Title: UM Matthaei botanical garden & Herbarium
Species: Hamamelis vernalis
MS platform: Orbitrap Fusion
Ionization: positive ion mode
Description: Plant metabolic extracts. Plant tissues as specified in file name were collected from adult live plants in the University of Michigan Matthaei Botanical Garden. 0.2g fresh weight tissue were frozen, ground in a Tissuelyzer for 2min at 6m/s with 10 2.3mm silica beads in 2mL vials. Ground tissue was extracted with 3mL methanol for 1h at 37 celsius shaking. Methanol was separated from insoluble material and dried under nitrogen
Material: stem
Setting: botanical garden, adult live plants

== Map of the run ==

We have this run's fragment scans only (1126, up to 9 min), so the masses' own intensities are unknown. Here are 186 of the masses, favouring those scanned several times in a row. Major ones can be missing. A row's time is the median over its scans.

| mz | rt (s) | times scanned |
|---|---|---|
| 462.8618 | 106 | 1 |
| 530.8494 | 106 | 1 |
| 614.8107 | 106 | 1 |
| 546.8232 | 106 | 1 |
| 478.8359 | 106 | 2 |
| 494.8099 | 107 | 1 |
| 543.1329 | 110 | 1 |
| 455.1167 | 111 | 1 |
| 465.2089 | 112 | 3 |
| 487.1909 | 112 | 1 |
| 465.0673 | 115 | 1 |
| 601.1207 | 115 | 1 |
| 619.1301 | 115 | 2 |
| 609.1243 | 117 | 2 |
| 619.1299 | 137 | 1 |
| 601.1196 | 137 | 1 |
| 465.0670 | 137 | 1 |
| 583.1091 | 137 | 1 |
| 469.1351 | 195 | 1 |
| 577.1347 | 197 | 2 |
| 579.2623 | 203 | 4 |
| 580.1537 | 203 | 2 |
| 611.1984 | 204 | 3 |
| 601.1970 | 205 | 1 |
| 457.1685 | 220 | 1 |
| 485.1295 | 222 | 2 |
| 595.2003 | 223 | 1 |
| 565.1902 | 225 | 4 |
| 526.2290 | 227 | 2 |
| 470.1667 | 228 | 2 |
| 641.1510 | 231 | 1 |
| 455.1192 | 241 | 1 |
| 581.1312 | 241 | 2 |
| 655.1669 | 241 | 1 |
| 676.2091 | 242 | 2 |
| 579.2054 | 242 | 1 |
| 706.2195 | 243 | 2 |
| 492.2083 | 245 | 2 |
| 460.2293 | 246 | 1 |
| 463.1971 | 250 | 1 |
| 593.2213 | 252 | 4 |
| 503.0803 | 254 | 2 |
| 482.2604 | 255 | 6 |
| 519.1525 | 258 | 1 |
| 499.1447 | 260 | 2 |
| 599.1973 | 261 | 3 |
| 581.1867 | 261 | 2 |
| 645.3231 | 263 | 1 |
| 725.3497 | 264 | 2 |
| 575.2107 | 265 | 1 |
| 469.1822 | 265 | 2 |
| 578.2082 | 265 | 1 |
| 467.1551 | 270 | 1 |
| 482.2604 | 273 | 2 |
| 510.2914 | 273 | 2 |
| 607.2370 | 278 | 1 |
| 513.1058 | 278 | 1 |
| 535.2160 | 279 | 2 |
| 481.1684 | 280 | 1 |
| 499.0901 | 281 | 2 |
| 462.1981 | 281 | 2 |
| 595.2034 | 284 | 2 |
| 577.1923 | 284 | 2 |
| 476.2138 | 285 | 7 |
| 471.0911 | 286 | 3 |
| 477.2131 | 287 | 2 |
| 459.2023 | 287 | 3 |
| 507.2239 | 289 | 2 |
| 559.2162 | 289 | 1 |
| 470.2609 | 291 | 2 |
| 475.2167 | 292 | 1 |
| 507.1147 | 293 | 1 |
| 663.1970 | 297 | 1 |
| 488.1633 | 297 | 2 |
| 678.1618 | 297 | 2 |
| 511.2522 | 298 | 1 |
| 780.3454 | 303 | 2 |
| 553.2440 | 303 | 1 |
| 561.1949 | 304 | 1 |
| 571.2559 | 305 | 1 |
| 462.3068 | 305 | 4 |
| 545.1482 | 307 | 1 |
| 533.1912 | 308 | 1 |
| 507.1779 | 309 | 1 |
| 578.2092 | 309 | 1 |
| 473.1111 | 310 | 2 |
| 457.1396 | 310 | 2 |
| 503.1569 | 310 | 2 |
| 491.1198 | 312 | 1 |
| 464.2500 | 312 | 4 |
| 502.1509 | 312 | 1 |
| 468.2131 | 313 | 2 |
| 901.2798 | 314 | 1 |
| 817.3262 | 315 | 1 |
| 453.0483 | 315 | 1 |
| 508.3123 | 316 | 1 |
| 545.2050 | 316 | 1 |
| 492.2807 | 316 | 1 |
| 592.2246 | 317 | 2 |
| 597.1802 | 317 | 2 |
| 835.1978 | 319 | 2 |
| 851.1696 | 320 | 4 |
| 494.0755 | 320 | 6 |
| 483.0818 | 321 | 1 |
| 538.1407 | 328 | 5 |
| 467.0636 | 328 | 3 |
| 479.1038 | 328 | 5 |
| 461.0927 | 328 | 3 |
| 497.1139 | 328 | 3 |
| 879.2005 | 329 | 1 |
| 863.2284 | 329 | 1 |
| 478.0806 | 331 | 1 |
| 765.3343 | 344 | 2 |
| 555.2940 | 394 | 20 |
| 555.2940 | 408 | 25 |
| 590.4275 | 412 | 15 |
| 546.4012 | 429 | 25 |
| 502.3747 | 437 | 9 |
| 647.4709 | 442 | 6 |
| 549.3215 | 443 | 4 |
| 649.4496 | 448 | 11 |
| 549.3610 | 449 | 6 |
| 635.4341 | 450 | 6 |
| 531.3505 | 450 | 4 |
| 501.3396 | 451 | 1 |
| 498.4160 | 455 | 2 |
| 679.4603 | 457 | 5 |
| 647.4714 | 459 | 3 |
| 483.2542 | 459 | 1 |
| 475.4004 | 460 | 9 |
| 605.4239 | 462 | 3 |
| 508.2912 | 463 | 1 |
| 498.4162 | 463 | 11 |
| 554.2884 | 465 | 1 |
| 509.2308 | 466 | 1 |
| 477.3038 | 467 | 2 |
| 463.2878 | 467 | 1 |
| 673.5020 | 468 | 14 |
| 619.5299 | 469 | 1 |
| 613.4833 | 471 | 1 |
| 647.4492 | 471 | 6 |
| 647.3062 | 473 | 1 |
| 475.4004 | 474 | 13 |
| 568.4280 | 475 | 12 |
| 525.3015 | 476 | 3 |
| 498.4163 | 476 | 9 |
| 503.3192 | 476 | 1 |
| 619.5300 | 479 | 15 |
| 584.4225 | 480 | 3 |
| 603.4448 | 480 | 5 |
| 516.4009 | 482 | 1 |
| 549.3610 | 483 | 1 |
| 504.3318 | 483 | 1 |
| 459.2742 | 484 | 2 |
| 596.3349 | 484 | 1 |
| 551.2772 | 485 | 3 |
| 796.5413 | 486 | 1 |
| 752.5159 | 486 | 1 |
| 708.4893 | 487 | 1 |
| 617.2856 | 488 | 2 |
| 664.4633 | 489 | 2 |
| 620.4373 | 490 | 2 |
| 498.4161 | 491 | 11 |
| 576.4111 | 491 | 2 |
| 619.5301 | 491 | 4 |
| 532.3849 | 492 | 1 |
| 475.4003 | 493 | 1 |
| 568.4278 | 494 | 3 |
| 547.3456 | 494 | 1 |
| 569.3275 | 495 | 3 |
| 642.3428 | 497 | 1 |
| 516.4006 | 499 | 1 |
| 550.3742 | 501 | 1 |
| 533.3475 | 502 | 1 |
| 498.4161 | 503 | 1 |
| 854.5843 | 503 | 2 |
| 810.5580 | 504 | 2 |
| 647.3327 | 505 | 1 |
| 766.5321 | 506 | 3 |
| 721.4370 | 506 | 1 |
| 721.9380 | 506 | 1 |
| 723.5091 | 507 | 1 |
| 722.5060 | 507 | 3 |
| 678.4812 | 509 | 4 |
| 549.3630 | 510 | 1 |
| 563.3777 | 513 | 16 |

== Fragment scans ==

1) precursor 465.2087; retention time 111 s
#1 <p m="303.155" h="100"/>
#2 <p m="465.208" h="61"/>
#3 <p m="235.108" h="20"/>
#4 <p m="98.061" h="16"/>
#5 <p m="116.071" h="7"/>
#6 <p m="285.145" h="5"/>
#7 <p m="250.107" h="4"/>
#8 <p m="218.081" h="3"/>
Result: [M+H]+ of C19H32N2O11; a weak lead is COC1=C(NC(CCC(N)=O)COC2OC(CO)C(O)C(O)C2O)CC(O)(CO)CC1=O or something close to it.
Ranked candidates for C19H32N2O11 [M+H]+:
- COC1=C(NC(CCC(N)=O)COC2OC(CO)C(O)C(O)C2O)CC(O)(CO)CC1=O, p=0.38
- COC1=C(NC(CCC(N)=O)COC2C(CO)OC(O)C(O)C2O)CC(O)(CO)CC1=O, p=0.18
- COC1=C(NC(CO)CCC(N)=O)CC(CO)(OC2C(CO)OC(O)C(O)C2O)CC1=O, p=0.03
- not listed, p=0.41
Fragment ions:
- m/z 98.061 C5H8NO+
- m/z 116.071 C5H10NO2+
- m/z 235.108 C12H15N2O3+
- m/z 285.145 C13H21N2O5+
- m/z 303.155 C13H23N2O6+
- m/z 465.208 precursor

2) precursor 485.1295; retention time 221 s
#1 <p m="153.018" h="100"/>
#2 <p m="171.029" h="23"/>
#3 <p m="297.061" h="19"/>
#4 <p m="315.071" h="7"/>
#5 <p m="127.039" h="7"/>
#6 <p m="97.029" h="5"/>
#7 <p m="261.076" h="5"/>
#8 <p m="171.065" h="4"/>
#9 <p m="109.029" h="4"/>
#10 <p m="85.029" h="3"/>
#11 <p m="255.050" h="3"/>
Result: [M+H]+ of C21H24O13; a weak lead is COc1cc(O)cc(OC)c1OC1OC(COC(=O)c2cc(O)c(O)c(O)c2)C(O)C(O)C1O or something close to it. Likely class: Organooxygen compounds.
Fragment ions:
- m/z 97.029 C5H5O2+
- m/z 127.039 C6H7O3+
- m/z 153.018 C7H5O4+
- m/z 171.029 C7H7O5+
- m/z 171.065 C8H11O4+
- m/z 261.076 C14H13O5+
- m/z 297.061 C13H13O8+
- m/z 315.071 C13H15O9+

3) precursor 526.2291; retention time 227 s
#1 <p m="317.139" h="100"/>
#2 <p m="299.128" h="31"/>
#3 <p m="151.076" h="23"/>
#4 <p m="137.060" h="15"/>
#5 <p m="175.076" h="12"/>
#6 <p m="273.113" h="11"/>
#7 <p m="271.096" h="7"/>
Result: [M+NH4]+ of C25H32O11; a weak lead is 4,7'-Epoxy-3'-methoxy-4',5,9,9'-lignanetetrol 9'-glucoside, COc1cc(C2Oc3c(O)cc(CCCO)cc3C2COC2OC(CO)C(O)C(O)C2O)ccc1O or something close to it. Likely class: 2-arylbenzofuran flavonoids.
Ranked candidates for C25H32O11 [M+NH4]+:
- 4,7'-Epoxy-3'-methoxy-4',5,9,9'-lignanetetrol 9'-glucoside, COc1cc(C2Oc3c(O)cc(CCCO)cc3C2COC2OC(CO)C(O)C(O)C2O)ccc1O, p=0.28
- Massonianoside D, COc1cc(C2Oc3c(O)cc(CCCO)cc3C2CO)ccc1OC1OC(CO)C(O)C(O)C1O, p=0.04
- not listed, p=0.68
Fragment ions:
- m/z 137.060 C8H9O2+
- m/z 151.076 C9H11O2+
- m/z 175.076 C11H11O2+
- m/z 271.096 C16H15O4+
- m/z 273.113 C16H17O4+
- m/z 299.128 C18H19O4+
- m/z 317.139 C18H21O5+

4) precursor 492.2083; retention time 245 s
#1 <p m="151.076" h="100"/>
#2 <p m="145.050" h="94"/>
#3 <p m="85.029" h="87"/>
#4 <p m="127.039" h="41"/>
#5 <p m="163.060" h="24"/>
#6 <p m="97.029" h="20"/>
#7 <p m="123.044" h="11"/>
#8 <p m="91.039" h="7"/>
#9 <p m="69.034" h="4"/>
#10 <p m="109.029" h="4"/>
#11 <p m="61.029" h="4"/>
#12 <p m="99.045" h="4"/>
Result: Likely C=CCc1ccc(OC2OC(COC3OC(CO)C(O)C(O)C3O)C(O)C(O)C2O)c(O)c1 or a close isomer (C21H30O12, [M+NH4]+).
Fragment ions:
- m/z 69.034 C4H5O+
- m/z 85.029 C4H5O2+
- m/z 91.039 C3H7O3+
- m/z 97.029 C5H5O2+
- m/z 109.029 C6H5O2+
- m/z 123.044 C7H7O2+
- m/z 127.039 C6H7O3+
- m/z 145.050 C6H9O4+
- m/z 151.076 C9H11O2+
- m/z 163.060 C6H11O5+

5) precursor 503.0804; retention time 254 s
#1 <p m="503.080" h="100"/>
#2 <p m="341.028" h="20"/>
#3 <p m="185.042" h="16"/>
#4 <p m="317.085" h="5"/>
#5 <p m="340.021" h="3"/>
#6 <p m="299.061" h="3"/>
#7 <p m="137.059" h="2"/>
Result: [M+Na]+ of C21H20O13; a weak lead is Myricetin-3-O-galactoside, O=c1c(OC2OC(CO)C(O)C(O)C2O)c(-c2cc(O)c(O)c(O)c2)oc2cc(O)cc(O)c12 or something close to it. Likely class: Flavonoids.
Fragment ions:
- m/z 137.059 C8H9O2+
- m/z 185.042 C6H10NaO5+
- m/z 299.061 C9H15O11+
- m/z 340.021 C15H9NaO8+•
- m/z 341.028 C15H10NaO8+
- m/z 503.080 precursor

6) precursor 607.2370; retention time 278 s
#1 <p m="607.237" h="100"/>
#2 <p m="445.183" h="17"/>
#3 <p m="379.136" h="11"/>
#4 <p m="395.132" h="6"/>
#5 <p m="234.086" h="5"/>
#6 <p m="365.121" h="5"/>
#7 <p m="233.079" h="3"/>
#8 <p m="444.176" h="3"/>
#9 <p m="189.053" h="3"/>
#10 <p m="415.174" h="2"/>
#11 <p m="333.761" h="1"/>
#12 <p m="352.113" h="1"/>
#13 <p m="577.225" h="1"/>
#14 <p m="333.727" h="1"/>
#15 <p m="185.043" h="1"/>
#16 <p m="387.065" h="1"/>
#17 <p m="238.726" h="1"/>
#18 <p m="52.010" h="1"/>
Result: [M+Na]+ of C28H40O13; a weak lead is COc1cc(CCCO)cc(OC)c1OC(CO)Cc1cc(OC)c(OC2OC(CO)C(O)C(O)C2O)c(OC)c1 or something close to it. Likely class: Lignan glycosides.
Fragment ions:
- m/z 185.043 C6H10NaO5+
- m/z 189.053 C9H10NaO3+
- m/z 233.079 C11H14NaO4+
- m/z 234.086 C11H15NaO4+•
- m/z 365.121 C16H22NaO8+
- m/z 379.136 C17H24NaO8+
- m/z 395.132 C17H24NaO9+
- m/z 444.176 C22H29NaO8+•
- m/z 445.183 C22H30NaO8+
- m/z 577.225 C27H38NaO12+ (CH2O lost)
- m/z 607.237 precursor

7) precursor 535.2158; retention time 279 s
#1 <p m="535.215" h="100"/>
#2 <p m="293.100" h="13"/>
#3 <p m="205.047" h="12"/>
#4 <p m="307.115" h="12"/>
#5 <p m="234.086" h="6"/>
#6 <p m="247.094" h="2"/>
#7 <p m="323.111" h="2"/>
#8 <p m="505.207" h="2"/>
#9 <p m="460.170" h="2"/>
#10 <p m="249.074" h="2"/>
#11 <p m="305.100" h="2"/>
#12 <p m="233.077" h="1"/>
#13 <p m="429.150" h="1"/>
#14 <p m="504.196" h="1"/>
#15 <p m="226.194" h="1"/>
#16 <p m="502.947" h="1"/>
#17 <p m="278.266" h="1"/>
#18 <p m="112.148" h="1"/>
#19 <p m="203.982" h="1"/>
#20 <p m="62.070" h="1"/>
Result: Likely COc1cc(C(O)C(CO)Oc2c(OC)cc(CCCO)cc2OC)cc(OC)c1OC(CO)CO (C25H36O11, [M+Na]+).
Ranked candidates for C25H36O11 [M+Na]+:
- COc1cc(C(O)C(CO)Oc2c(OC)cc(CCCO)cc2OC)cc(OC)c1OC(CO)CO, p=0.71
- not listed, p=0.29
Fragment ions:
- m/z 205.047 C9H10NaO4+
- m/z 234.086 C11H15NaO4+•
- m/z 247.094 C12H16NaO4+
- m/z 249.074 C11H14NaO5+
- m/z 293.100 C13H18NaO6+
- m/z 305.100 C14H18NaO6+
- m/z 307.115 C14H20NaO6+
- m/z 323.111 C14H20NaO7+
- m/z 460.170 C22H29NaO9+•
- m/z 505.207 C24H34NaO10+ (CH2O lost)
- m/z 535.215 precursor

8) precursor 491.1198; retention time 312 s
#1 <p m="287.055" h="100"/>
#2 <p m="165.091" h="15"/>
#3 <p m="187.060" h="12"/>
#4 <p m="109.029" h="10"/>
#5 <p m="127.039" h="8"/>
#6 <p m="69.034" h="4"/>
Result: Likely kaempferol-O-acetylhexoside, CC(=O)OCC1OC(Oc2c(-c3ccc(O)cc3)oc3cc(O)cc(O)c3c2=O)C(O)C(O)C1O or a close isomer (C23H22O12, [M+H]+). Likely class: Flavonoids.
Ranked candidates for C23H22O12 [M+H]+:
- kaempferol-O-acetylhexoside, CC(=O)OCC1OC(Oc2c(-c3ccc(O)cc3)oc3cc(O)cc(O)c3c2=O)C(O)C(O)C1O, p=0.20
- not listed, p=0.80
Fragment ions:
- m/z 109.029 C6H5O2+
- m/z 127.039 C6H7O3+
- m/z 165.091 C10H13O2+
- m/z 187.060 C8H11O5+
- m/z 287.055 C15H11O6+

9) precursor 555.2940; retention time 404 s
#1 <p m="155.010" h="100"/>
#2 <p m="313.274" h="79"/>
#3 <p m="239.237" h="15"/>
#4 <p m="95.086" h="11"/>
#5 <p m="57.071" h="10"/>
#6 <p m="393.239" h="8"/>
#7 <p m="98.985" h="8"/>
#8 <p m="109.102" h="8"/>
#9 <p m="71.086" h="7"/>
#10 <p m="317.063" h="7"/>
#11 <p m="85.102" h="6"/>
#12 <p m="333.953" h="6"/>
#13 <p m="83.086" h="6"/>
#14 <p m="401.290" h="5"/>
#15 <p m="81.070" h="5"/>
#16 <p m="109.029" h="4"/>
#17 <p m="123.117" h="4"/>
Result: Tentatively the lipid LPI 16:0 (C25H49O12P, [M+H-H2O]+).
Fragment ions:
- m/z 57.071 C4H9+
- m/z 71.086 C5H11+
- m/z 81.070 C6H9+
- m/z 83.086 C6H11+
- m/z 85.102 C6H13+
- m/z 95.086 C7H11+
- m/z 98.985 H4O4P+
- m/z 109.102 C8H13+
- m/z 155.010 C3H8O5P+
- m/z 239.237 C16H31O+
- m/z 313.274 C19H37O3+
- m/z 317.063 C9H18O10P+
- m/z 393.239 C19H38O6P+
- m/z 401.290 C22H41O6+

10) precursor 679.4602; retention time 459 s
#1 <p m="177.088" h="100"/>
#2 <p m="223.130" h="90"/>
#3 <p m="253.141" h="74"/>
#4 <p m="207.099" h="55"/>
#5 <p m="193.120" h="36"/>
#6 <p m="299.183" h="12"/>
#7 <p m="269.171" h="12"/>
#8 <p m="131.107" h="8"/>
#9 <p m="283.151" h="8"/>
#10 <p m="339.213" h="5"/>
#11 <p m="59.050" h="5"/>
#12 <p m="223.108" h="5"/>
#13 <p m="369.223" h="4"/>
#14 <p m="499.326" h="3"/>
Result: Likely PPG (11), CC(O)COC(C)COC(C)COC(C)COC(C)COC(C)COC(C)COC(C)COC(C)COC(C)COC(C)CO (C33H68O12, [M+Na]+). Likely class: Organooxygen compounds. Another ion of the same compound would help confirm this.
Fragment ions:
- m/z 131.107 C7H15O2+
- m/z 269.171 C13H26NaO4+
- m/z 299.183 C14H28NaO5+

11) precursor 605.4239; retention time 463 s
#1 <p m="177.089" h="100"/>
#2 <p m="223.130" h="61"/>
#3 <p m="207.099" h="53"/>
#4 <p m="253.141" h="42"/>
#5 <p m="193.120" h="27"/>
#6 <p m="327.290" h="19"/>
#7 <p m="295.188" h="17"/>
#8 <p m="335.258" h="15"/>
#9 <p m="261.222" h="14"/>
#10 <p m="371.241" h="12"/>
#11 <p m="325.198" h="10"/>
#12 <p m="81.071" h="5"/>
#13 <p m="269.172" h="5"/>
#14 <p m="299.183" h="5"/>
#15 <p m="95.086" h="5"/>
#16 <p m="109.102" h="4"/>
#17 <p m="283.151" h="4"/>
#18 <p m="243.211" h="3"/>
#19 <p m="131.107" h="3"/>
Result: [M+Na]+ of C30H62O10; a weak lead is Polidocanol, CCCCCCCCCCCCOCCOCCOCCOCCOCCOCCOCCOCCOCCO or something close to it. Another ion of the same compound would help confirm this.
Fragment ions:
- m/z 81.071 C6H9+
- m/z 95.086 C7H11+
- m/z 261.222 C18H29O+
- m/z 269.172 C13H26NaO4+
- m/z 299.183 C14H28NaO5+
- m/z 327.290 C20H39O3+
- m/z 371.241 C18H36NaO6+

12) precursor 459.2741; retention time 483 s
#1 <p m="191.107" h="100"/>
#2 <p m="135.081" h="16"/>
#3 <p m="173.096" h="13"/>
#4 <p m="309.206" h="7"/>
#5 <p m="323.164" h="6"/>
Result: Likely CCCCOCCOCC(O)COc1ccc(C(C)(C)c2ccc(OCC3CO3)cc2)cc1 (C27H38O6, [M+H]+). Likely class: Benzene and substituted derivatives.
Ranked candidates for C27H38O6 [M+H]+:
- CCCCOCCOCC(O)COc1ccc(C(C)(C)c2ccc(OCC3CO3)cc2)cc1, p=0.70
- not listed, p=0.30
Fragment ions:
- m/z 135.081 C9H11O+
- m/z 173.096 C12H13O+
- m/z 191.107 C12H15O2+ (*C(C)(C)c1ccc(OCC2CO2)cc1)
- m/z 309.206 C18H29O4+ (*C(C)(C)c1ccc(OCC(O)COCCOCCCC)cc1)

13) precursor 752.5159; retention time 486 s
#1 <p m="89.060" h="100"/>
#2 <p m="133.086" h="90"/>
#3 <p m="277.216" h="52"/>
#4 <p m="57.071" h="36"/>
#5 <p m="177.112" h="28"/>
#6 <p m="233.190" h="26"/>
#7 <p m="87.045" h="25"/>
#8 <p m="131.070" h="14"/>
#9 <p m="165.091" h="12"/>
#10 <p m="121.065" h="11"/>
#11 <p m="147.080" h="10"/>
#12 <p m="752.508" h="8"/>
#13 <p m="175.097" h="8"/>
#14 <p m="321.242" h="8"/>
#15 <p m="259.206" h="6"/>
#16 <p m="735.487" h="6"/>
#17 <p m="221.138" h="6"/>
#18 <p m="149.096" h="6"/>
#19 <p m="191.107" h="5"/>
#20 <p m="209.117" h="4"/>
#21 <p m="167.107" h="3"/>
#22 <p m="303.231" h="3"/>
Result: Likely CC(C)(C)CC(C)(C)c1ccc(OCCOCCOCCOCCOCCOCCOCCOCCOCCOCCOCCOCCO)cc1 (C38H70O13, [M+NH4]+).
Ranked candidates for C38H70O13 [M+NH4]+:
- CC(C)(C)CC(C)(C)c1ccc(OCCOCCOCCOCCOCCOCCOCCOCCOCCOCCOCCOCCO)cc1, p=0.73
- CCCCCCCCc1ccc(OCCOCCOCCOCCOCCOCCOCCOCCOCCOCCOCCOCCO)cc1, p=0.04
- not listed, p=0.23
Fragment ions:
- m/z 57.071 C4H9+ (*C(C)(C)C)
- m/z 87.045 C4H7O2+
- m/z 89.060 C4H9O2+ (*CCOCCO)
- m/z 121.065 C8H9O+
- m/z 131.070 C6H11O3+
- m/z 133.086 C6H13O3+ (*CCOCCOCCO)
- m/z 147.080 C10H11O+
- m/z 149.096 C10H13O+
- m/z 165.091 C10H13O2+
- m/z 175.097 C8H15O4+
- m/z 177.112 C8H17O4+ (*CCOCCOCCOCCO)
- m/z 191.107 C12H15O2+
- m/z 209.117 C12H17O3+
- m/z 221.138 C10H21O5+ (*CCOCCOCCOCCOCCO)
- m/z 233.190 C16H25O+ (*CCOc1ccc(C(C)(C)CC(C)(C)C)cc1)
- m/z 259.206 C18H27O+
- m/z 277.216 C18H29O2+ (*CCOCCOc1ccc(C(C)(C)CC(C)(C)C)cc1)
- m/z 321.242 C20H33O3+ (*CCOCCOCCOc1ccc(C(C)(C)CC(C)(C)C)cc1)
- m/z 735.487 C38H71O13+ (NH3 lost)
- m/z 752.508 precursor

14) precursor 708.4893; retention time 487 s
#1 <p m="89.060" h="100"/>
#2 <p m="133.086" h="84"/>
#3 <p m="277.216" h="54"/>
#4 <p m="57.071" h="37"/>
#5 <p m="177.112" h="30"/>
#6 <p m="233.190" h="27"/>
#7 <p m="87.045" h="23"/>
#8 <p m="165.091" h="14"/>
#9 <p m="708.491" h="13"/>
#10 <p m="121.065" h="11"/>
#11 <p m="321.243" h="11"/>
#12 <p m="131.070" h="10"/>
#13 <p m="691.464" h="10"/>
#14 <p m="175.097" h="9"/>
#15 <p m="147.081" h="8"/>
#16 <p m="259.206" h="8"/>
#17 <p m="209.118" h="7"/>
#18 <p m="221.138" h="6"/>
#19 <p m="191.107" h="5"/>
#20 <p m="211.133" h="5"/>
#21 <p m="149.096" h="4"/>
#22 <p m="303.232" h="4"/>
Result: [M+NH4]+ of C36H66O12; best candidate, uncertain: Octoxynol-11, CC(C)(C)CC(C)(C)c1ccc(OCCOCCOCCOCCOCCOCCOCCOCCOCCOCCOCCO)cc1. Likely class: Benzene and substituted derivatives.
Ranked candidates for C36H66O12 [M+NH4]+:
- Octoxynol-11, CC(C)(C)CC(C)(C)c1ccc(OCCOCCOCCOCCOCCOCCOCCOCCOCCOCCOCCO)cc1, p=0.64
- CCCCCCCCc1ccc(OCCOCCOCCOCCOCCOCCOCCOCCOCCOCCOCCO)cc1, p=0.03
- not listed, p=0.33
Fragment ions:
- m/z 57.071 C4H9+
- m/z 87.045 C4H7O2+
- m/z 89.060 C4H9O2+
- m/z 121.065 C8H9O+
- m/z 131.070 C6H11O3+
- m/z 133.086 C6H13O3+
- m/z 147.081 C10H11O+
- m/z 165.091 C10H13O2+
- m/z 175.097 C8H15O4+
- m/z 177.112 C8H17O4+
- m/z 191.107 C12H15O2+
- m/z 209.118 C12H17O3+
- m/z 211.133 C12H19O3+
- m/z 221.138 C10H21O5+
- m/z 233.190 C16H25O+
- m/z 259.206 C18H27O+
- m/z 277.216 C18H29O2+
- m/z 321.243 C20H33O3+
- m/z 691.464 C36H67O12+ (NH3 lost)
- m/z 708.491 precursor

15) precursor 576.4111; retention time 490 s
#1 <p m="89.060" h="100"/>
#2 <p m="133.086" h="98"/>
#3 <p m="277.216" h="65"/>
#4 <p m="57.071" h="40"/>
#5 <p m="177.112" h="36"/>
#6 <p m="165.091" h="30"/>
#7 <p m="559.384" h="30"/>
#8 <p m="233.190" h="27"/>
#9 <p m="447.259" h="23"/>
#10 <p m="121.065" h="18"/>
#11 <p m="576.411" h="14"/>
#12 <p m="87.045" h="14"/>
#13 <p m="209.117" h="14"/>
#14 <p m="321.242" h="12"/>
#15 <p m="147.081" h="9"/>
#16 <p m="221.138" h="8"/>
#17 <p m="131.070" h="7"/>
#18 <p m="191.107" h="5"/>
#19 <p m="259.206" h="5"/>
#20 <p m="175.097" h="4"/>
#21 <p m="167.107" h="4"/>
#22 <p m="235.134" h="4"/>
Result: [M+NH4]+ of C30H54O9; best candidate, uncertain: Anapoe-X-114, CC(C)(C)CC(C)(C)c1ccc(OCCOCCOCCOCCOCCOCCOCCOCCO)cc1.
Ranked candidates for C30H54O9 [M+NH4]+:
- Anapoe-X-114, CC(C)(C)CC(C)(C)c1ccc(OCCOCCOCCOCCOCCOCCOCCOCCO)cc1, p=0.54
- CCCCCCCCc1ccc(OCCOCCOCCOCCOCCOCCOCCOCCO)cc1, p=0.11
- not listed, p=0.35
Fragment ions:
- m/z 57.071 C4H9+
- m/z 87.045 C4H7O2+
- m/z 89.060 C4H9O2+
- m/z 121.065 C8H9O+
- m/z 131.070 C6H11O3+
- m/z 133.086 C6H13O3+
- m/z 147.081 C10H11O+
- m/z 165.091 C10H13O2+
- m/z 167.107 C10H15O2+
- m/z 175.097 C8H15O4+
- m/z 177.112 C8H17O4+
- m/z 191.107 C12H15O2+
- m/z 209.117 C12H17O3+
- m/z 221.138 C10H21O5+
- m/z 233.190 C16H25O+
- m/z 259.206 C18H27O+
- m/z 277.216 C18H29O2+
- m/z 447.259 C22H39O9+
- m/z 559.384 C30H55O9+ (NH3 lost)
- m/z 576.411 precursor

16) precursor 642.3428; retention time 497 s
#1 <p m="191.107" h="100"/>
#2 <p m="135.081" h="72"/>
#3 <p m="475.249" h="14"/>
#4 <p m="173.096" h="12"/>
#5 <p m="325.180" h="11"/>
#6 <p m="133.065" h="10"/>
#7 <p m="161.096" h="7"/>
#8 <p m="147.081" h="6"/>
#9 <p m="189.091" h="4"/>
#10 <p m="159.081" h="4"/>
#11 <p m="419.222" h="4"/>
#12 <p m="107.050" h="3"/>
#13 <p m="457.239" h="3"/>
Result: Likely CC(C)(c1ccc(OCC(O)COc2ccc(C(C)(C)c3ccc(OCC4CO4)cc3)cc2)cc1)c1ccc(OCC2CO2)cc1 (C39H44O7, [M+NH4]+). Likely class: Benzene and substituted derivatives.
Ranked candidates for C39H44O7 [M+NH4]+:
- CC(C)(c1ccc(OCC(O)COc2ccc(C(C)(C)c3ccc(OCC4CO4)cc3)cc2)cc1)c1ccc(OCC2CO2)cc1, p=0.70
- not listed, p=0.30
Fragment ions:
- m/z 133.065 C9H9O+
- m/z 135.081 C9H11O+
- m/z 147.081 C10H11O+
- m/z 159.081 C11H11O+
- m/z 161.096 C11H13O+
- m/z 173.096 C12H13O+
- m/z 189.091 C12H13O2+
- m/z 191.107 C12H15O2+ (*C(C)(C)c1ccc(OCC2CO2)cc1)
- m/z 325.180 C21H25O3+
- m/z 475.249 C30H35O5+

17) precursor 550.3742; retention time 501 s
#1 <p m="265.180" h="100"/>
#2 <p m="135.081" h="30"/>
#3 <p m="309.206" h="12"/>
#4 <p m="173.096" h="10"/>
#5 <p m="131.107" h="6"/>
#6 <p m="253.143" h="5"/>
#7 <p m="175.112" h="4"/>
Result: [M+NH4]+ of C31H48O7; best candidate, uncertain: CCCCOCCOCC(O)COc1ccc(C(C)(C)c2ccc(OCC(O)COCCCC)cc2)cc1. Likely class: Benzene and substituted derivatives.
Ranked candidates for C31H48O7 [M+NH4]+:
- CCCCOCCOCC(O)COc1ccc(C(C)(C)c2ccc(OCC(O)COCCCC)cc2)cc1, p=0.65
- CC(C)COCCOCC(O)COc1ccc(C(C)(C)c2ccc(OCC(O)COCC(C)C)cc2)cc1 (in silico), p=0.03
- not listed, p=0.32
Fragment ions:
- m/z 131.107 C7H15O2+
- m/z 135.081 C9H11O+
- m/z 173.096 C12H13O+
- m/z 253.143 C14H21O4+
- m/z 265.180 C16H25O3+
- m/z 309.206 C18H29O4+

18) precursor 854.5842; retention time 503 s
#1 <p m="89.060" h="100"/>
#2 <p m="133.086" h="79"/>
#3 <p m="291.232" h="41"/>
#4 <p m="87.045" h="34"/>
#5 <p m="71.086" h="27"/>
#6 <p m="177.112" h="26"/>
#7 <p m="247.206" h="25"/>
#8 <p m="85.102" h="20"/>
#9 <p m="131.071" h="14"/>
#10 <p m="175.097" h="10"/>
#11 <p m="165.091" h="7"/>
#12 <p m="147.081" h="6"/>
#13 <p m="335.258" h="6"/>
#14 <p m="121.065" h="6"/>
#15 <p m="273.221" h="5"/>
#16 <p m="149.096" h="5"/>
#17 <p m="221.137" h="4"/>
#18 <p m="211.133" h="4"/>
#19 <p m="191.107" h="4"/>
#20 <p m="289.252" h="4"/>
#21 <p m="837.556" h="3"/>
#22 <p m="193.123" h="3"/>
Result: [M+NH4]+ of C43H80O15; a weak lead is CCCCCCCCCc1ccc(OCCOCCOCCOCCOCCOCCOCCOCCOCCOCCOCCOCCOCCOCCO)cc1 or something close to it.
Ranked candidates for C43H80O15 [M+NH4]+:
- CCCCCCCCCc1ccc(OCCOCCOCCOCCOCCOCCOCCOCCOCCOCCOCCOCCOCCOCCO)cc1, p=0.33
- CCC(C)CCC(CC)c1ccc(OCCOCCOCCOCCOCCOCCOCCOCCOCCOCCOCCOCCOCCOCCO)cc1, p=0.06
- CCCCCCC(C)(C)c1ccc(OCCOCCOCCOCCOCCOCCOCCOCCOCCOCCOCCOCCOCCOCCO)cc1, p=0.04
- not listed, p=0.57
Fragment ions:
- m/z 71.086 C5H11+
- m/z 85.102 C6H13+
- m/z 87.045 C4H7O2+
- m/z 89.060 C4H9O2+
- m/z 121.065 C8H9O+
- m/z 131.071 C6H11O3+
- m/z 133.086 C6H13O3+
- m/z 147.081 C10H11O+
- m/z 149.096 C10H13O+
- m/z 165.091 C10H13O2+
- m/z 175.097 C8H15O4+
- m/z 177.112 C8H17O4+
- m/z 221.137 C10H21O5+
- m/z 247.206 C17H27O+
- m/z 273.221 C19H29O+
- m/z 291.232 C19H31O2+
- m/z 335.258 C21H35O3+

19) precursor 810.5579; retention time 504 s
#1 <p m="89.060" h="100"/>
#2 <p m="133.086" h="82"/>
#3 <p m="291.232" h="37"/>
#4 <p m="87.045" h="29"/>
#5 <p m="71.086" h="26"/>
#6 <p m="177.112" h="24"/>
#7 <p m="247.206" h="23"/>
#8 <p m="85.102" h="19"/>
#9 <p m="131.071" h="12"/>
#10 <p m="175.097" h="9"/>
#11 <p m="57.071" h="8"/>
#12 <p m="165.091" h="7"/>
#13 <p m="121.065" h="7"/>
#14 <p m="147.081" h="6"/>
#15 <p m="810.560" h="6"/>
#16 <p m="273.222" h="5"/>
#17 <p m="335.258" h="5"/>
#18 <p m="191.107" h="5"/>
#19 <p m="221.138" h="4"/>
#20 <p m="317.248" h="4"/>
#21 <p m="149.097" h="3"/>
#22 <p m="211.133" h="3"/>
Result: [M+NH4]+ of C41H76O14; a weak lead is CCCCCCCCCc1ccc(OCCOCCOCCOCCOCCOCCOCCOCCOCCOCCOCCOCCOCCO)cc1 or something close to it.
Ranked candidates for C41H76O14 [M+NH4]+:
- CCCCCCCCCc1ccc(OCCOCCOCCOCCOCCOCCOCCOCCOCCOCCOCCOCCOCCO)cc1, p=0.23
- CCCCCCC(C)(C)c1ccc(OCCOCCOCCOCCOCCOCCOCCOCCOCCOCCOCCOCCOCCO)cc1, p=0.05
- CCC(C)CCC(CC)c1ccc(OCCOCCOCCOCCOCCOCCOCCOCCOCCOCCOCCOCCOCCO)cc1, p=0.05
- CCCCCC(C)(CC)c1ccc(OCCOCCOCCOCCOCCOCCOCCOCCOCCOCCOCCOCCOCCO)cc1, p=0.03
- not listed, p=0.64
Fragment ions:
- m/z 57.071 C4H9+
- m/z 71.086 C5H11+
- m/z 85.102 C6H13+
- m/z 87.045 C4H7O2+
- m/z 89.060 C4H9O2+
- m/z 121.065 C8H9O+
- m/z 131.071 C6H11O3+
- m/z 133.086 C6H13O3+
- m/z 147.081 C10H11O+
- m/z 165.091 C10H13O2+
- m/z 175.097 C8H15O4+
- m/z 177.112 C8H17O4+
- m/z 191.107 C12H15O2+
- m/z 221.138 C10H21O5+
- m/z 247.206 C17H27O+
- m/z 273.222 C19H29O+
- m/z 291.232 C19H31O2+
- m/z 335.258 C21H35O3+
- m/z 810.560 precursor

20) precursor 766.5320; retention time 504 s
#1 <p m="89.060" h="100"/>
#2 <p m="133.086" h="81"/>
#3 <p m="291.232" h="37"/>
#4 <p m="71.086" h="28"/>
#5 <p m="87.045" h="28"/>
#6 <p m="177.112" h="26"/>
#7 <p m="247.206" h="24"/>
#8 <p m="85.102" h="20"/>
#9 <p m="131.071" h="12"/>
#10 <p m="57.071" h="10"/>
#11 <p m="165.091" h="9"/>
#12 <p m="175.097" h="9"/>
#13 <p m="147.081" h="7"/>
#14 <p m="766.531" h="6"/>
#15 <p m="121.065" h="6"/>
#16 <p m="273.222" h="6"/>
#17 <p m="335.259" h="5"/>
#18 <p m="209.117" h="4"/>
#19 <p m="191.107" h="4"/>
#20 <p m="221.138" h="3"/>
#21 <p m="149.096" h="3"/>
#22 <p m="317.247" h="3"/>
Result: [M+NH4]+ of C39H72O13; a weak lead is CCCCCCCCCc1ccc(OCCOCCOCCOCCOCCOCCOCCOCCOCCOCCOCCOCCO)cc1 or something close to it.
Ranked candidates for C39H72O13 [M+NH4]+:
- CCCCCCCCCc1ccc(OCCOCCOCCOCCOCCOCCOCCOCCOCCOCCOCCOCCO)cc1, p=0.33
- CCCCCCC(C)(C)c1ccc(OCCOCCOCCOCCOCCOCCOCCOCCOCCOCCOCCOCCO)cc1, p=0.04
- not listed, p=0.63
Fragment ions:
- m/z 57.071 C4H9+
- m/z 71.086 C5H11+
- m/z 85.102 C6H13+
- m/z 87.045 C4H7O2+
- m/z 89.060 C4H9O2+
- m/z 121.065 C8H9O+
- m/z 131.071 C6H11O3+
- m/z 133.086 C6H13O3+
- m/z 147.081 C10H11O+
- m/z 165.091 C10H13O2+
- m/z 175.097 C8H15O4+
- m/z 177.112 C8H17O4+
- m/z 247.206 C17H27O+
- m/z 273.222 C19H29O+
- m/z 291.232 C19H31O2+
- m/z 335.259 C21H35O3+
- m/z 766.531 precursor

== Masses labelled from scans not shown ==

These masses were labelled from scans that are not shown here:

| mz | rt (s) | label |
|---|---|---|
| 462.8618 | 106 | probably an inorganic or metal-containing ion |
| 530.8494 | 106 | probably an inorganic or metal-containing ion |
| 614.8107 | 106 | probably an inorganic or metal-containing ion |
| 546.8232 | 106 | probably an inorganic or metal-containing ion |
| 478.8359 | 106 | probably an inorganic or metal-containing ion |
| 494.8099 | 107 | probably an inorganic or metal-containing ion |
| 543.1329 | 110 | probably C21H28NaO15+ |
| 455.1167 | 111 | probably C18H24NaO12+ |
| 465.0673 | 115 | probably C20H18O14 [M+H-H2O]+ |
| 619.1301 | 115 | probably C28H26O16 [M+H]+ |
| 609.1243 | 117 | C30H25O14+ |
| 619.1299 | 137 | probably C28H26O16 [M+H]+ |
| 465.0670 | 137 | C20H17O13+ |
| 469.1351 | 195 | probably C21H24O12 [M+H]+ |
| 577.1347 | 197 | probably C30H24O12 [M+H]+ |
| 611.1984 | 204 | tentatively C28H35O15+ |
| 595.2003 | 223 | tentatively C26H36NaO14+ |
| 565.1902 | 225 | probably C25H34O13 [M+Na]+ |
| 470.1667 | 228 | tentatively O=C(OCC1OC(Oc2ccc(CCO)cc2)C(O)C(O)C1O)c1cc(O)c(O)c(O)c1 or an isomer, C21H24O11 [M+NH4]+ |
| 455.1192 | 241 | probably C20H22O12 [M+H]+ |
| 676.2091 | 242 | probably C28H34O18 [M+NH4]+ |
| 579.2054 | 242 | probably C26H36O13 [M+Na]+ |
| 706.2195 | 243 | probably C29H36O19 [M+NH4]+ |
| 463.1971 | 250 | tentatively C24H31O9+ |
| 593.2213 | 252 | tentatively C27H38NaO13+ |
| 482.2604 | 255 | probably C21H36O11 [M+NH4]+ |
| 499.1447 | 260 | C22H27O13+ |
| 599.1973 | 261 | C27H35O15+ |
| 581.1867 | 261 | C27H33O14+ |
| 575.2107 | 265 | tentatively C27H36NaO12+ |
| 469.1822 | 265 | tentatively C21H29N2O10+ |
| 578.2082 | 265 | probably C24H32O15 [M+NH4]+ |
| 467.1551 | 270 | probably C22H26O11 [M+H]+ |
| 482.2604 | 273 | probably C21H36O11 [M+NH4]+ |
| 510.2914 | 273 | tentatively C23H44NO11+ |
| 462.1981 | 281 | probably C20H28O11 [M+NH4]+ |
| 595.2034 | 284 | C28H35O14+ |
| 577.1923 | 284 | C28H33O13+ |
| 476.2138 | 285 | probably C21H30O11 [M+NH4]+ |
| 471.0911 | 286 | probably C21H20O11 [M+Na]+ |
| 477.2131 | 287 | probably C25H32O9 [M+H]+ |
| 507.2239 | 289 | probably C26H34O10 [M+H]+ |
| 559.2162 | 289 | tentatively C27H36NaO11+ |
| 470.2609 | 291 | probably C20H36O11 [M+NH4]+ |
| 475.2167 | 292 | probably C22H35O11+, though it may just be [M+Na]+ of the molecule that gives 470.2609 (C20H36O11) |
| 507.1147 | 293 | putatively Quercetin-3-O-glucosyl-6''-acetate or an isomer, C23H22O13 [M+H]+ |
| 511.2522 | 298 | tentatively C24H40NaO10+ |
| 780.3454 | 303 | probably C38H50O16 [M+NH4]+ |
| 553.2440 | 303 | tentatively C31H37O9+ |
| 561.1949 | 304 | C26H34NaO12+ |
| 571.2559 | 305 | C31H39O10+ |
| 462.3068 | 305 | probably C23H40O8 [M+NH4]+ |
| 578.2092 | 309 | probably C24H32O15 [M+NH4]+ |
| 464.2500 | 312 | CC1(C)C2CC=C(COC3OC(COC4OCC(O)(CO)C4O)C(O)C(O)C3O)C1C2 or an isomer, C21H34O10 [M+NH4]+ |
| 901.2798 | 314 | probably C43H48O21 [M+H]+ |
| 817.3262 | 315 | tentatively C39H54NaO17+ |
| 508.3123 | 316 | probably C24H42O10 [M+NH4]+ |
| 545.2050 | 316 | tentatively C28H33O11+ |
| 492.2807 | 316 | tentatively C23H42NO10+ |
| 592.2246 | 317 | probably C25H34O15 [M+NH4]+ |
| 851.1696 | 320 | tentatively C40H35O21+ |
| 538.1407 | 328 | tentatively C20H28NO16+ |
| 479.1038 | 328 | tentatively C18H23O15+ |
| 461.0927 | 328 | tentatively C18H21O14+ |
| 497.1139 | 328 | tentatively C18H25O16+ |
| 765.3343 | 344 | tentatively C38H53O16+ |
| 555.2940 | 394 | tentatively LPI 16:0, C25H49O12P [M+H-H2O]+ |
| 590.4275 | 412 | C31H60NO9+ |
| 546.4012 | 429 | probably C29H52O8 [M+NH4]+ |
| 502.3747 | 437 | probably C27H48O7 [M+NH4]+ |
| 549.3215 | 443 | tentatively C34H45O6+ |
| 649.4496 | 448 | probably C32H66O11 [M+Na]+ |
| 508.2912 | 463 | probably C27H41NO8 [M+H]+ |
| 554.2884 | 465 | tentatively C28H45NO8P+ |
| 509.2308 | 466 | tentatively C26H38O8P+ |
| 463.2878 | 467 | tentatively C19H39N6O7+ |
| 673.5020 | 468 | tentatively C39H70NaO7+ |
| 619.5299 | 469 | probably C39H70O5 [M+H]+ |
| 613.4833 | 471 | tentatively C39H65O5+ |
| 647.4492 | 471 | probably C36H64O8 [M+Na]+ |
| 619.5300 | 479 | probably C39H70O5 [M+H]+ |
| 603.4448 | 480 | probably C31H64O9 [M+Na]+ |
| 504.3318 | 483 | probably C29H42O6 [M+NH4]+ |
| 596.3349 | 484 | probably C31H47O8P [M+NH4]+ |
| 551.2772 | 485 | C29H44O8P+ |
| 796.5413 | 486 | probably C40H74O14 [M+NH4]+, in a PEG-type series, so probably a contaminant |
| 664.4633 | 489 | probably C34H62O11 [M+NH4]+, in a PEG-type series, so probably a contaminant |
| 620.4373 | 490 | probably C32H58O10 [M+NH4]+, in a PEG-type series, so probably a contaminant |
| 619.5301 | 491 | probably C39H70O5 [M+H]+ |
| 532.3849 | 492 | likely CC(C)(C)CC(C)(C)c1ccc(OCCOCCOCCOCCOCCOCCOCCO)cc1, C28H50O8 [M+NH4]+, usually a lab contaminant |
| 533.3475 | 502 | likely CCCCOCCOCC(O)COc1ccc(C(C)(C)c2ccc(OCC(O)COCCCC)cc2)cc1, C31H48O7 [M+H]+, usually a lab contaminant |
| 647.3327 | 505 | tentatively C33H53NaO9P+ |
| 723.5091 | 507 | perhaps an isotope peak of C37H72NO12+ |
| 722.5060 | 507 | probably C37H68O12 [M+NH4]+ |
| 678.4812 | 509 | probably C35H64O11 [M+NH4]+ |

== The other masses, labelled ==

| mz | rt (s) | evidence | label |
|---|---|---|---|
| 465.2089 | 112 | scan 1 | tentatively COC1=C(NC(CCC(N)=O)COC2OC(CO)C(O)C(O)C2O)CC(O)(CO)CC1=O or an isomer, C19H32N2O11 [M+H]+ |
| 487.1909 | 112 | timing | probably [M+Na]+ of the molecule that gives 465.2089 (C19H32N2O11) |
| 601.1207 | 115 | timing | probably [M+H-H2O]+ of the molecule that gives 619.1301 (C28H26O16) |
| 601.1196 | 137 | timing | probably [M+H-H2O]+ of the molecule that gives 619.1299 (C28H26O16) |
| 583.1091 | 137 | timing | probably [M+H-2H2O]+ of the molecule that gives 619.1299 (C28H26O16) |
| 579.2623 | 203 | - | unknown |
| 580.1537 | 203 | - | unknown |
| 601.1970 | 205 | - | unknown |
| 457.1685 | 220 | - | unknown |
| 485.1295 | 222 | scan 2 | tentatively COc1cc(O)cc(OC)c1OC1OC(COC(=O)c2cc(O)c(O)c(O)c2)C(O)C(O)C1O or an isomer, C21H24O13 [M+H]+ |
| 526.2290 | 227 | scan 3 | tentatively 4,7'-Epoxy-3'-methoxy-4',5,9,9'-lignanetetrol 9'-glucoside or an isomer, C25H32O11 [M+NH4]+ |
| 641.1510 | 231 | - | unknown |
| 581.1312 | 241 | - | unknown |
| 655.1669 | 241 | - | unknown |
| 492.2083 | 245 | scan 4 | likely C=CCc1ccc(OC2OC(COC3OC(CO)C(O)C(O)C3O)C(O)C(O)C2O)c(O)c1 or an isomer, C21H30O12 [M+NH4]+ |
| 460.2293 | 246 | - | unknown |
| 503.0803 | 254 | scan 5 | tentatively Myricetin-3-O-galactoside or an isomer, C21H20O13 [M+Na]+ |
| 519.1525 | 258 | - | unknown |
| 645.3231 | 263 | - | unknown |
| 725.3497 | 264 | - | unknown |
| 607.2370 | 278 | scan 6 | tentatively COc1cc(CCCO)cc(OC)c1OC(CO)Cc1cc(OC)c(OC2OC(CO)C(O)C(O)C2O)c(OC)c1 or an isomer, C28H40O13 [M+Na]+ |
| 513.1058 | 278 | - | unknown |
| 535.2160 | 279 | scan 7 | likely COc1cc(C(O)C(CO)Oc2c(OC)cc(CCCO)cc2OC)cc(OC)c1OC(CO)CO, C25H36O11 [M+Na]+ |
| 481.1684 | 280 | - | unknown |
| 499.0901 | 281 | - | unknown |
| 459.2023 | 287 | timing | probably [M+H-H2O]+ of the molecule that gives 477.2131 (C25H32O9) |
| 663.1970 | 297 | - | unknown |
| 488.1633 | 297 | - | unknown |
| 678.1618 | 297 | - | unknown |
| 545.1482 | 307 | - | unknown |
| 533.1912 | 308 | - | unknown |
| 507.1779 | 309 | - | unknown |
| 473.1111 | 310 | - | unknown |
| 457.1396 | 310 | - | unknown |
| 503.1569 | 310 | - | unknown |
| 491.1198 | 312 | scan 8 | likely kaempferol-O-acetylhexoside or an isomer, C23H22O12 [M+H]+ |
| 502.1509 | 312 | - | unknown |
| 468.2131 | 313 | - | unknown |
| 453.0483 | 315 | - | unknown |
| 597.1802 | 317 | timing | probably [M+Na]+ of the molecule that gives 592.2246 (C25H34O15) |
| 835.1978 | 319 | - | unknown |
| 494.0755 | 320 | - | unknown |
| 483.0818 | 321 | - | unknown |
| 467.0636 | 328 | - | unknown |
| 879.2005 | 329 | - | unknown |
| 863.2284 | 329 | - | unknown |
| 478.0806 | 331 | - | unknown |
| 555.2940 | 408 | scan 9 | tentatively LPI 16:0, C25H49O12P [M+H-H2O]+ |
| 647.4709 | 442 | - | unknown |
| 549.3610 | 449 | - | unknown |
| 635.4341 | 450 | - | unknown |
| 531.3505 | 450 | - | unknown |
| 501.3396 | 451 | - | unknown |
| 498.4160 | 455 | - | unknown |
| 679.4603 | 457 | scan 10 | likely PPG (11), C33H68O12 [M+Na]+, usually a lab contaminant |
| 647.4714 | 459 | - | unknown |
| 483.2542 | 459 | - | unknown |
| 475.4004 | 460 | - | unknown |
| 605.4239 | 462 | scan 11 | tentatively Polidocanol or an isomer, C30H62O10 [M+Na]+, usually a lab contaminant |
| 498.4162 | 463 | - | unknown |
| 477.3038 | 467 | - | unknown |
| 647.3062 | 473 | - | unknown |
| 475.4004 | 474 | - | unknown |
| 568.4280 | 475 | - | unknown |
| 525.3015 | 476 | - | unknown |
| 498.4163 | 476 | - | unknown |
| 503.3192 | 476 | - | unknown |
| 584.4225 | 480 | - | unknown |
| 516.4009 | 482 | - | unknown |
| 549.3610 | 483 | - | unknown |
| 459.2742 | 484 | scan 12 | likely CCCCOCCOCC(O)COc1ccc(C(C)(C)c2ccc(OCC3CO3)cc2)cc1, C27H38O6 [M+H]+, usually a lab contaminant |
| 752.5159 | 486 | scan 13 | likely CC(C)(C)CC(C)(C)c1ccc(OCCOCCOCCOCCOCCOCCOCCOCCOCCOCCOCCOCCO)cc1, C38H70O13 [M+NH4]+, usually a lab contaminant |
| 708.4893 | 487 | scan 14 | tentatively Octoxynol-11, C36H66O12 [M+NH4]+, usually a lab contaminant |
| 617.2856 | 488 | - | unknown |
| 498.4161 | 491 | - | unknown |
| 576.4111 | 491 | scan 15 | tentatively Anapoe-X-114, C30H54O9 [M+NH4]+, usually a lab contaminant |
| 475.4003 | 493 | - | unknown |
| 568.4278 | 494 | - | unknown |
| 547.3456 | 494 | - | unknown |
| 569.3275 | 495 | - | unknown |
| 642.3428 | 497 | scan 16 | likely CC(C)(c1ccc(OCC(O)COc2ccc(C(C)(C)c3ccc(OCC4CO4)cc3)cc2)cc1)c1ccc(OCC2CO2)cc1, C39H44O7 [M+NH4]+, usually a lab contaminant |
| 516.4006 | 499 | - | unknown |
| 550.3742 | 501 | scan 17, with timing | probably [M+NH4]+ of the molecule that gives 533.3475 (C31H48O7), usually a lab contaminant |
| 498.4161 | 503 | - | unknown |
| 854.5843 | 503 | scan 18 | tentatively CCCCCCCCCc1ccc(OCCOCCOCCOCCOCCOCCOCCOCCOCCOCCOCCOCCOCCOCCO)cc1 or an isomer, C43H80O15 [M+NH4]+, usually a lab contaminant |
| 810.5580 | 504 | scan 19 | tentatively CCCCCCCCCc1ccc(OCCOCCOCCOCCOCCOCCOCCOCCOCCOCCOCCOCCOCCO)cc1 or an isomer, C41H76O14 [M+NH4]+, usually a lab contaminant |
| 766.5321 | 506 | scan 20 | tentatively CCCCCCCCCc1ccc(OCCOCCOCCOCCOCCOCCOCCOCCOCCOCCOCCOCCO)cc1 or an isomer, C39H72O13 [M+NH4]+, usually a lab contaminant |
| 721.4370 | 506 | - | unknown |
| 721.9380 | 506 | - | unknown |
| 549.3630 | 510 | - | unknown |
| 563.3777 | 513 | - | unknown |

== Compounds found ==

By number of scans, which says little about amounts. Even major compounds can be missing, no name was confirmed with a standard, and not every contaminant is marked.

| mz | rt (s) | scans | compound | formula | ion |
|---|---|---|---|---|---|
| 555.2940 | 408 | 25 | tentatively LPI 16:0 | C25H49O12P | [M+H-H2O]+ |
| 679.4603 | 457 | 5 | likely PPG (11), usually a lab contaminant | C33H68O12 | [M+Na]+ |
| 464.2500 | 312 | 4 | CC1(C)C2CC=C(COC3OC(COC4OCC(O)(CO)C4O)C(O)C(O)C3O)C1C2 or an isomer | C21H34O10 | [M+NH4]+ |
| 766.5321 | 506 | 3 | tentatively CCCCCCCCCc1ccc(OCCOCCOCCOCCOCCOCCOCCOCCOCCOCCOCCOCCO)cc1 or an isomer, usually a lab contaminant | C39H72O13 | [M+NH4]+ |
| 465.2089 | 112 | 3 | tentatively COC1=C(NC(CCC(N)=O)COC2OC(CO)C(O)C(O)C2O)CC(O)(CO)CC1=O or an isomer | C19H32N2O11 | [M+H]+ |
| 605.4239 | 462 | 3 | tentatively Polidocanol or an isomer, usually a lab contaminant | C30H62O10 | [M+Na]+ |
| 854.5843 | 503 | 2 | tentatively CCCCCCCCCc1ccc(OCCOCCOCCOCCOCCOCCOCCOCCOCCOCCOCCOCCOCCOCCO)cc1 or an isomer, usually a lab contaminant | C43H80O15 | [M+NH4]+ |
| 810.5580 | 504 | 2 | tentatively CCCCCCCCCc1ccc(OCCOCCOCCOCCOCCOCCOCCOCCOCCOCCOCCOCCOCCO)cc1 or an isomer, usually a lab contaminant | C41H76O14 | [M+NH4]+ |
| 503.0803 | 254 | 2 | tentatively Myricetin-3-O-galactoside or an isomer | C21H20O13 | [M+Na]+ |
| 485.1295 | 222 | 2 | tentatively COc1cc(O)cc(OC)c1OC1OC(COC(=O)c2cc(O)c(O)c(O)c2)C(O)C(O)C1O or an isomer | C21H24O13 | [M+H]+ |
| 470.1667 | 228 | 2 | tentatively O=C(OCC1OC(Oc2ccc(CCO)cc2)C(O)C(O)C1O)c1cc(O)c(O)c(O)c1 or an isomer | C21H24O11 | [M+NH4]+ |
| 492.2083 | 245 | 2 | likely C=CCc1ccc(OC2OC(COC3OC(CO)C(O)C(O)C3O)C(O)C(O)C2O)c(O)c1 or an isomer | C21H30O12 | [M+NH4]+ |
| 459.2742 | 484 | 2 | likely CCCCOCCOCC(O)COc1ccc(C(C)(C)c2ccc(OCC3CO3)cc2)cc1, usually a lab contaminant | C27H38O6 | [M+H]+ |
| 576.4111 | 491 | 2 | tentatively Anapoe-X-114, usually a lab contaminant | C30H54O9 | [M+NH4]+ |
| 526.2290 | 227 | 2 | tentatively 4,7'-Epoxy-3'-methoxy-4',5,9,9'-lignanetetrol 9'-glucoside or an isomer | C25H32O11 | [M+NH4]+ |
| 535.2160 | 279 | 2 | likely COc1cc(C(O)C(CO)Oc2c(OC)cc(CCCO)cc2OC)cc(OC)c1OC(CO)CO | C25H36O11 | [M+Na]+ |
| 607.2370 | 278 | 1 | tentatively COc1cc(CCCO)cc(OC)c1OC(CO)Cc1cc(OC)c(OC2OC(CO)C(O)C(O)C2O)c(OC)c1 or an isomer | C28H40O13 | [M+Na]+ |
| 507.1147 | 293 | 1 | putatively Quercetin-3-O-glucosyl-6''-acetate or an isomer | C23H22O13 | [M+H]+ |
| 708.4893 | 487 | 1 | tentatively Octoxynol-11, usually a lab contaminant | C36H66O12 | [M+NH4]+ |
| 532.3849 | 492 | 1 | likely CC(C)(C)CC(C)(C)c1ccc(OCCOCCOCCOCCOCCOCCOCCO)cc1, usually a lab contaminant | C28H50O8 | [M+NH4]+ |
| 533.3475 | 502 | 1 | likely CCCCOCCOCC(O)COc1ccc(C(C)(C)c2ccc(OCC(O)COCCCC)cc2)cc1, usually a lab contaminant | C31H48O7 | [M+H]+ |
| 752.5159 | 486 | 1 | likely CC(C)(C)CC(C)(C)c1ccc(OCCOCCOCCOCCOCCOCCOCCOCCOCCOCCOCCOCCO)cc1, usually a lab contaminant | C38H70O13 | [M+NH4]+ |
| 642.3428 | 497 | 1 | likely CC(C)(c1ccc(OCC(O)COc2ccc(C(C)(C)c3ccc(OCC4CO4)cc3)cc2)cc1)c1ccc(OCC2CO2)cc1, usually a lab contaminant | C39H44O7 | [M+NH4]+ |
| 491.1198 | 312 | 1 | likely kaempferol-O-acetylhexoside or an isomer | C23H22O12 | [M+H]+ |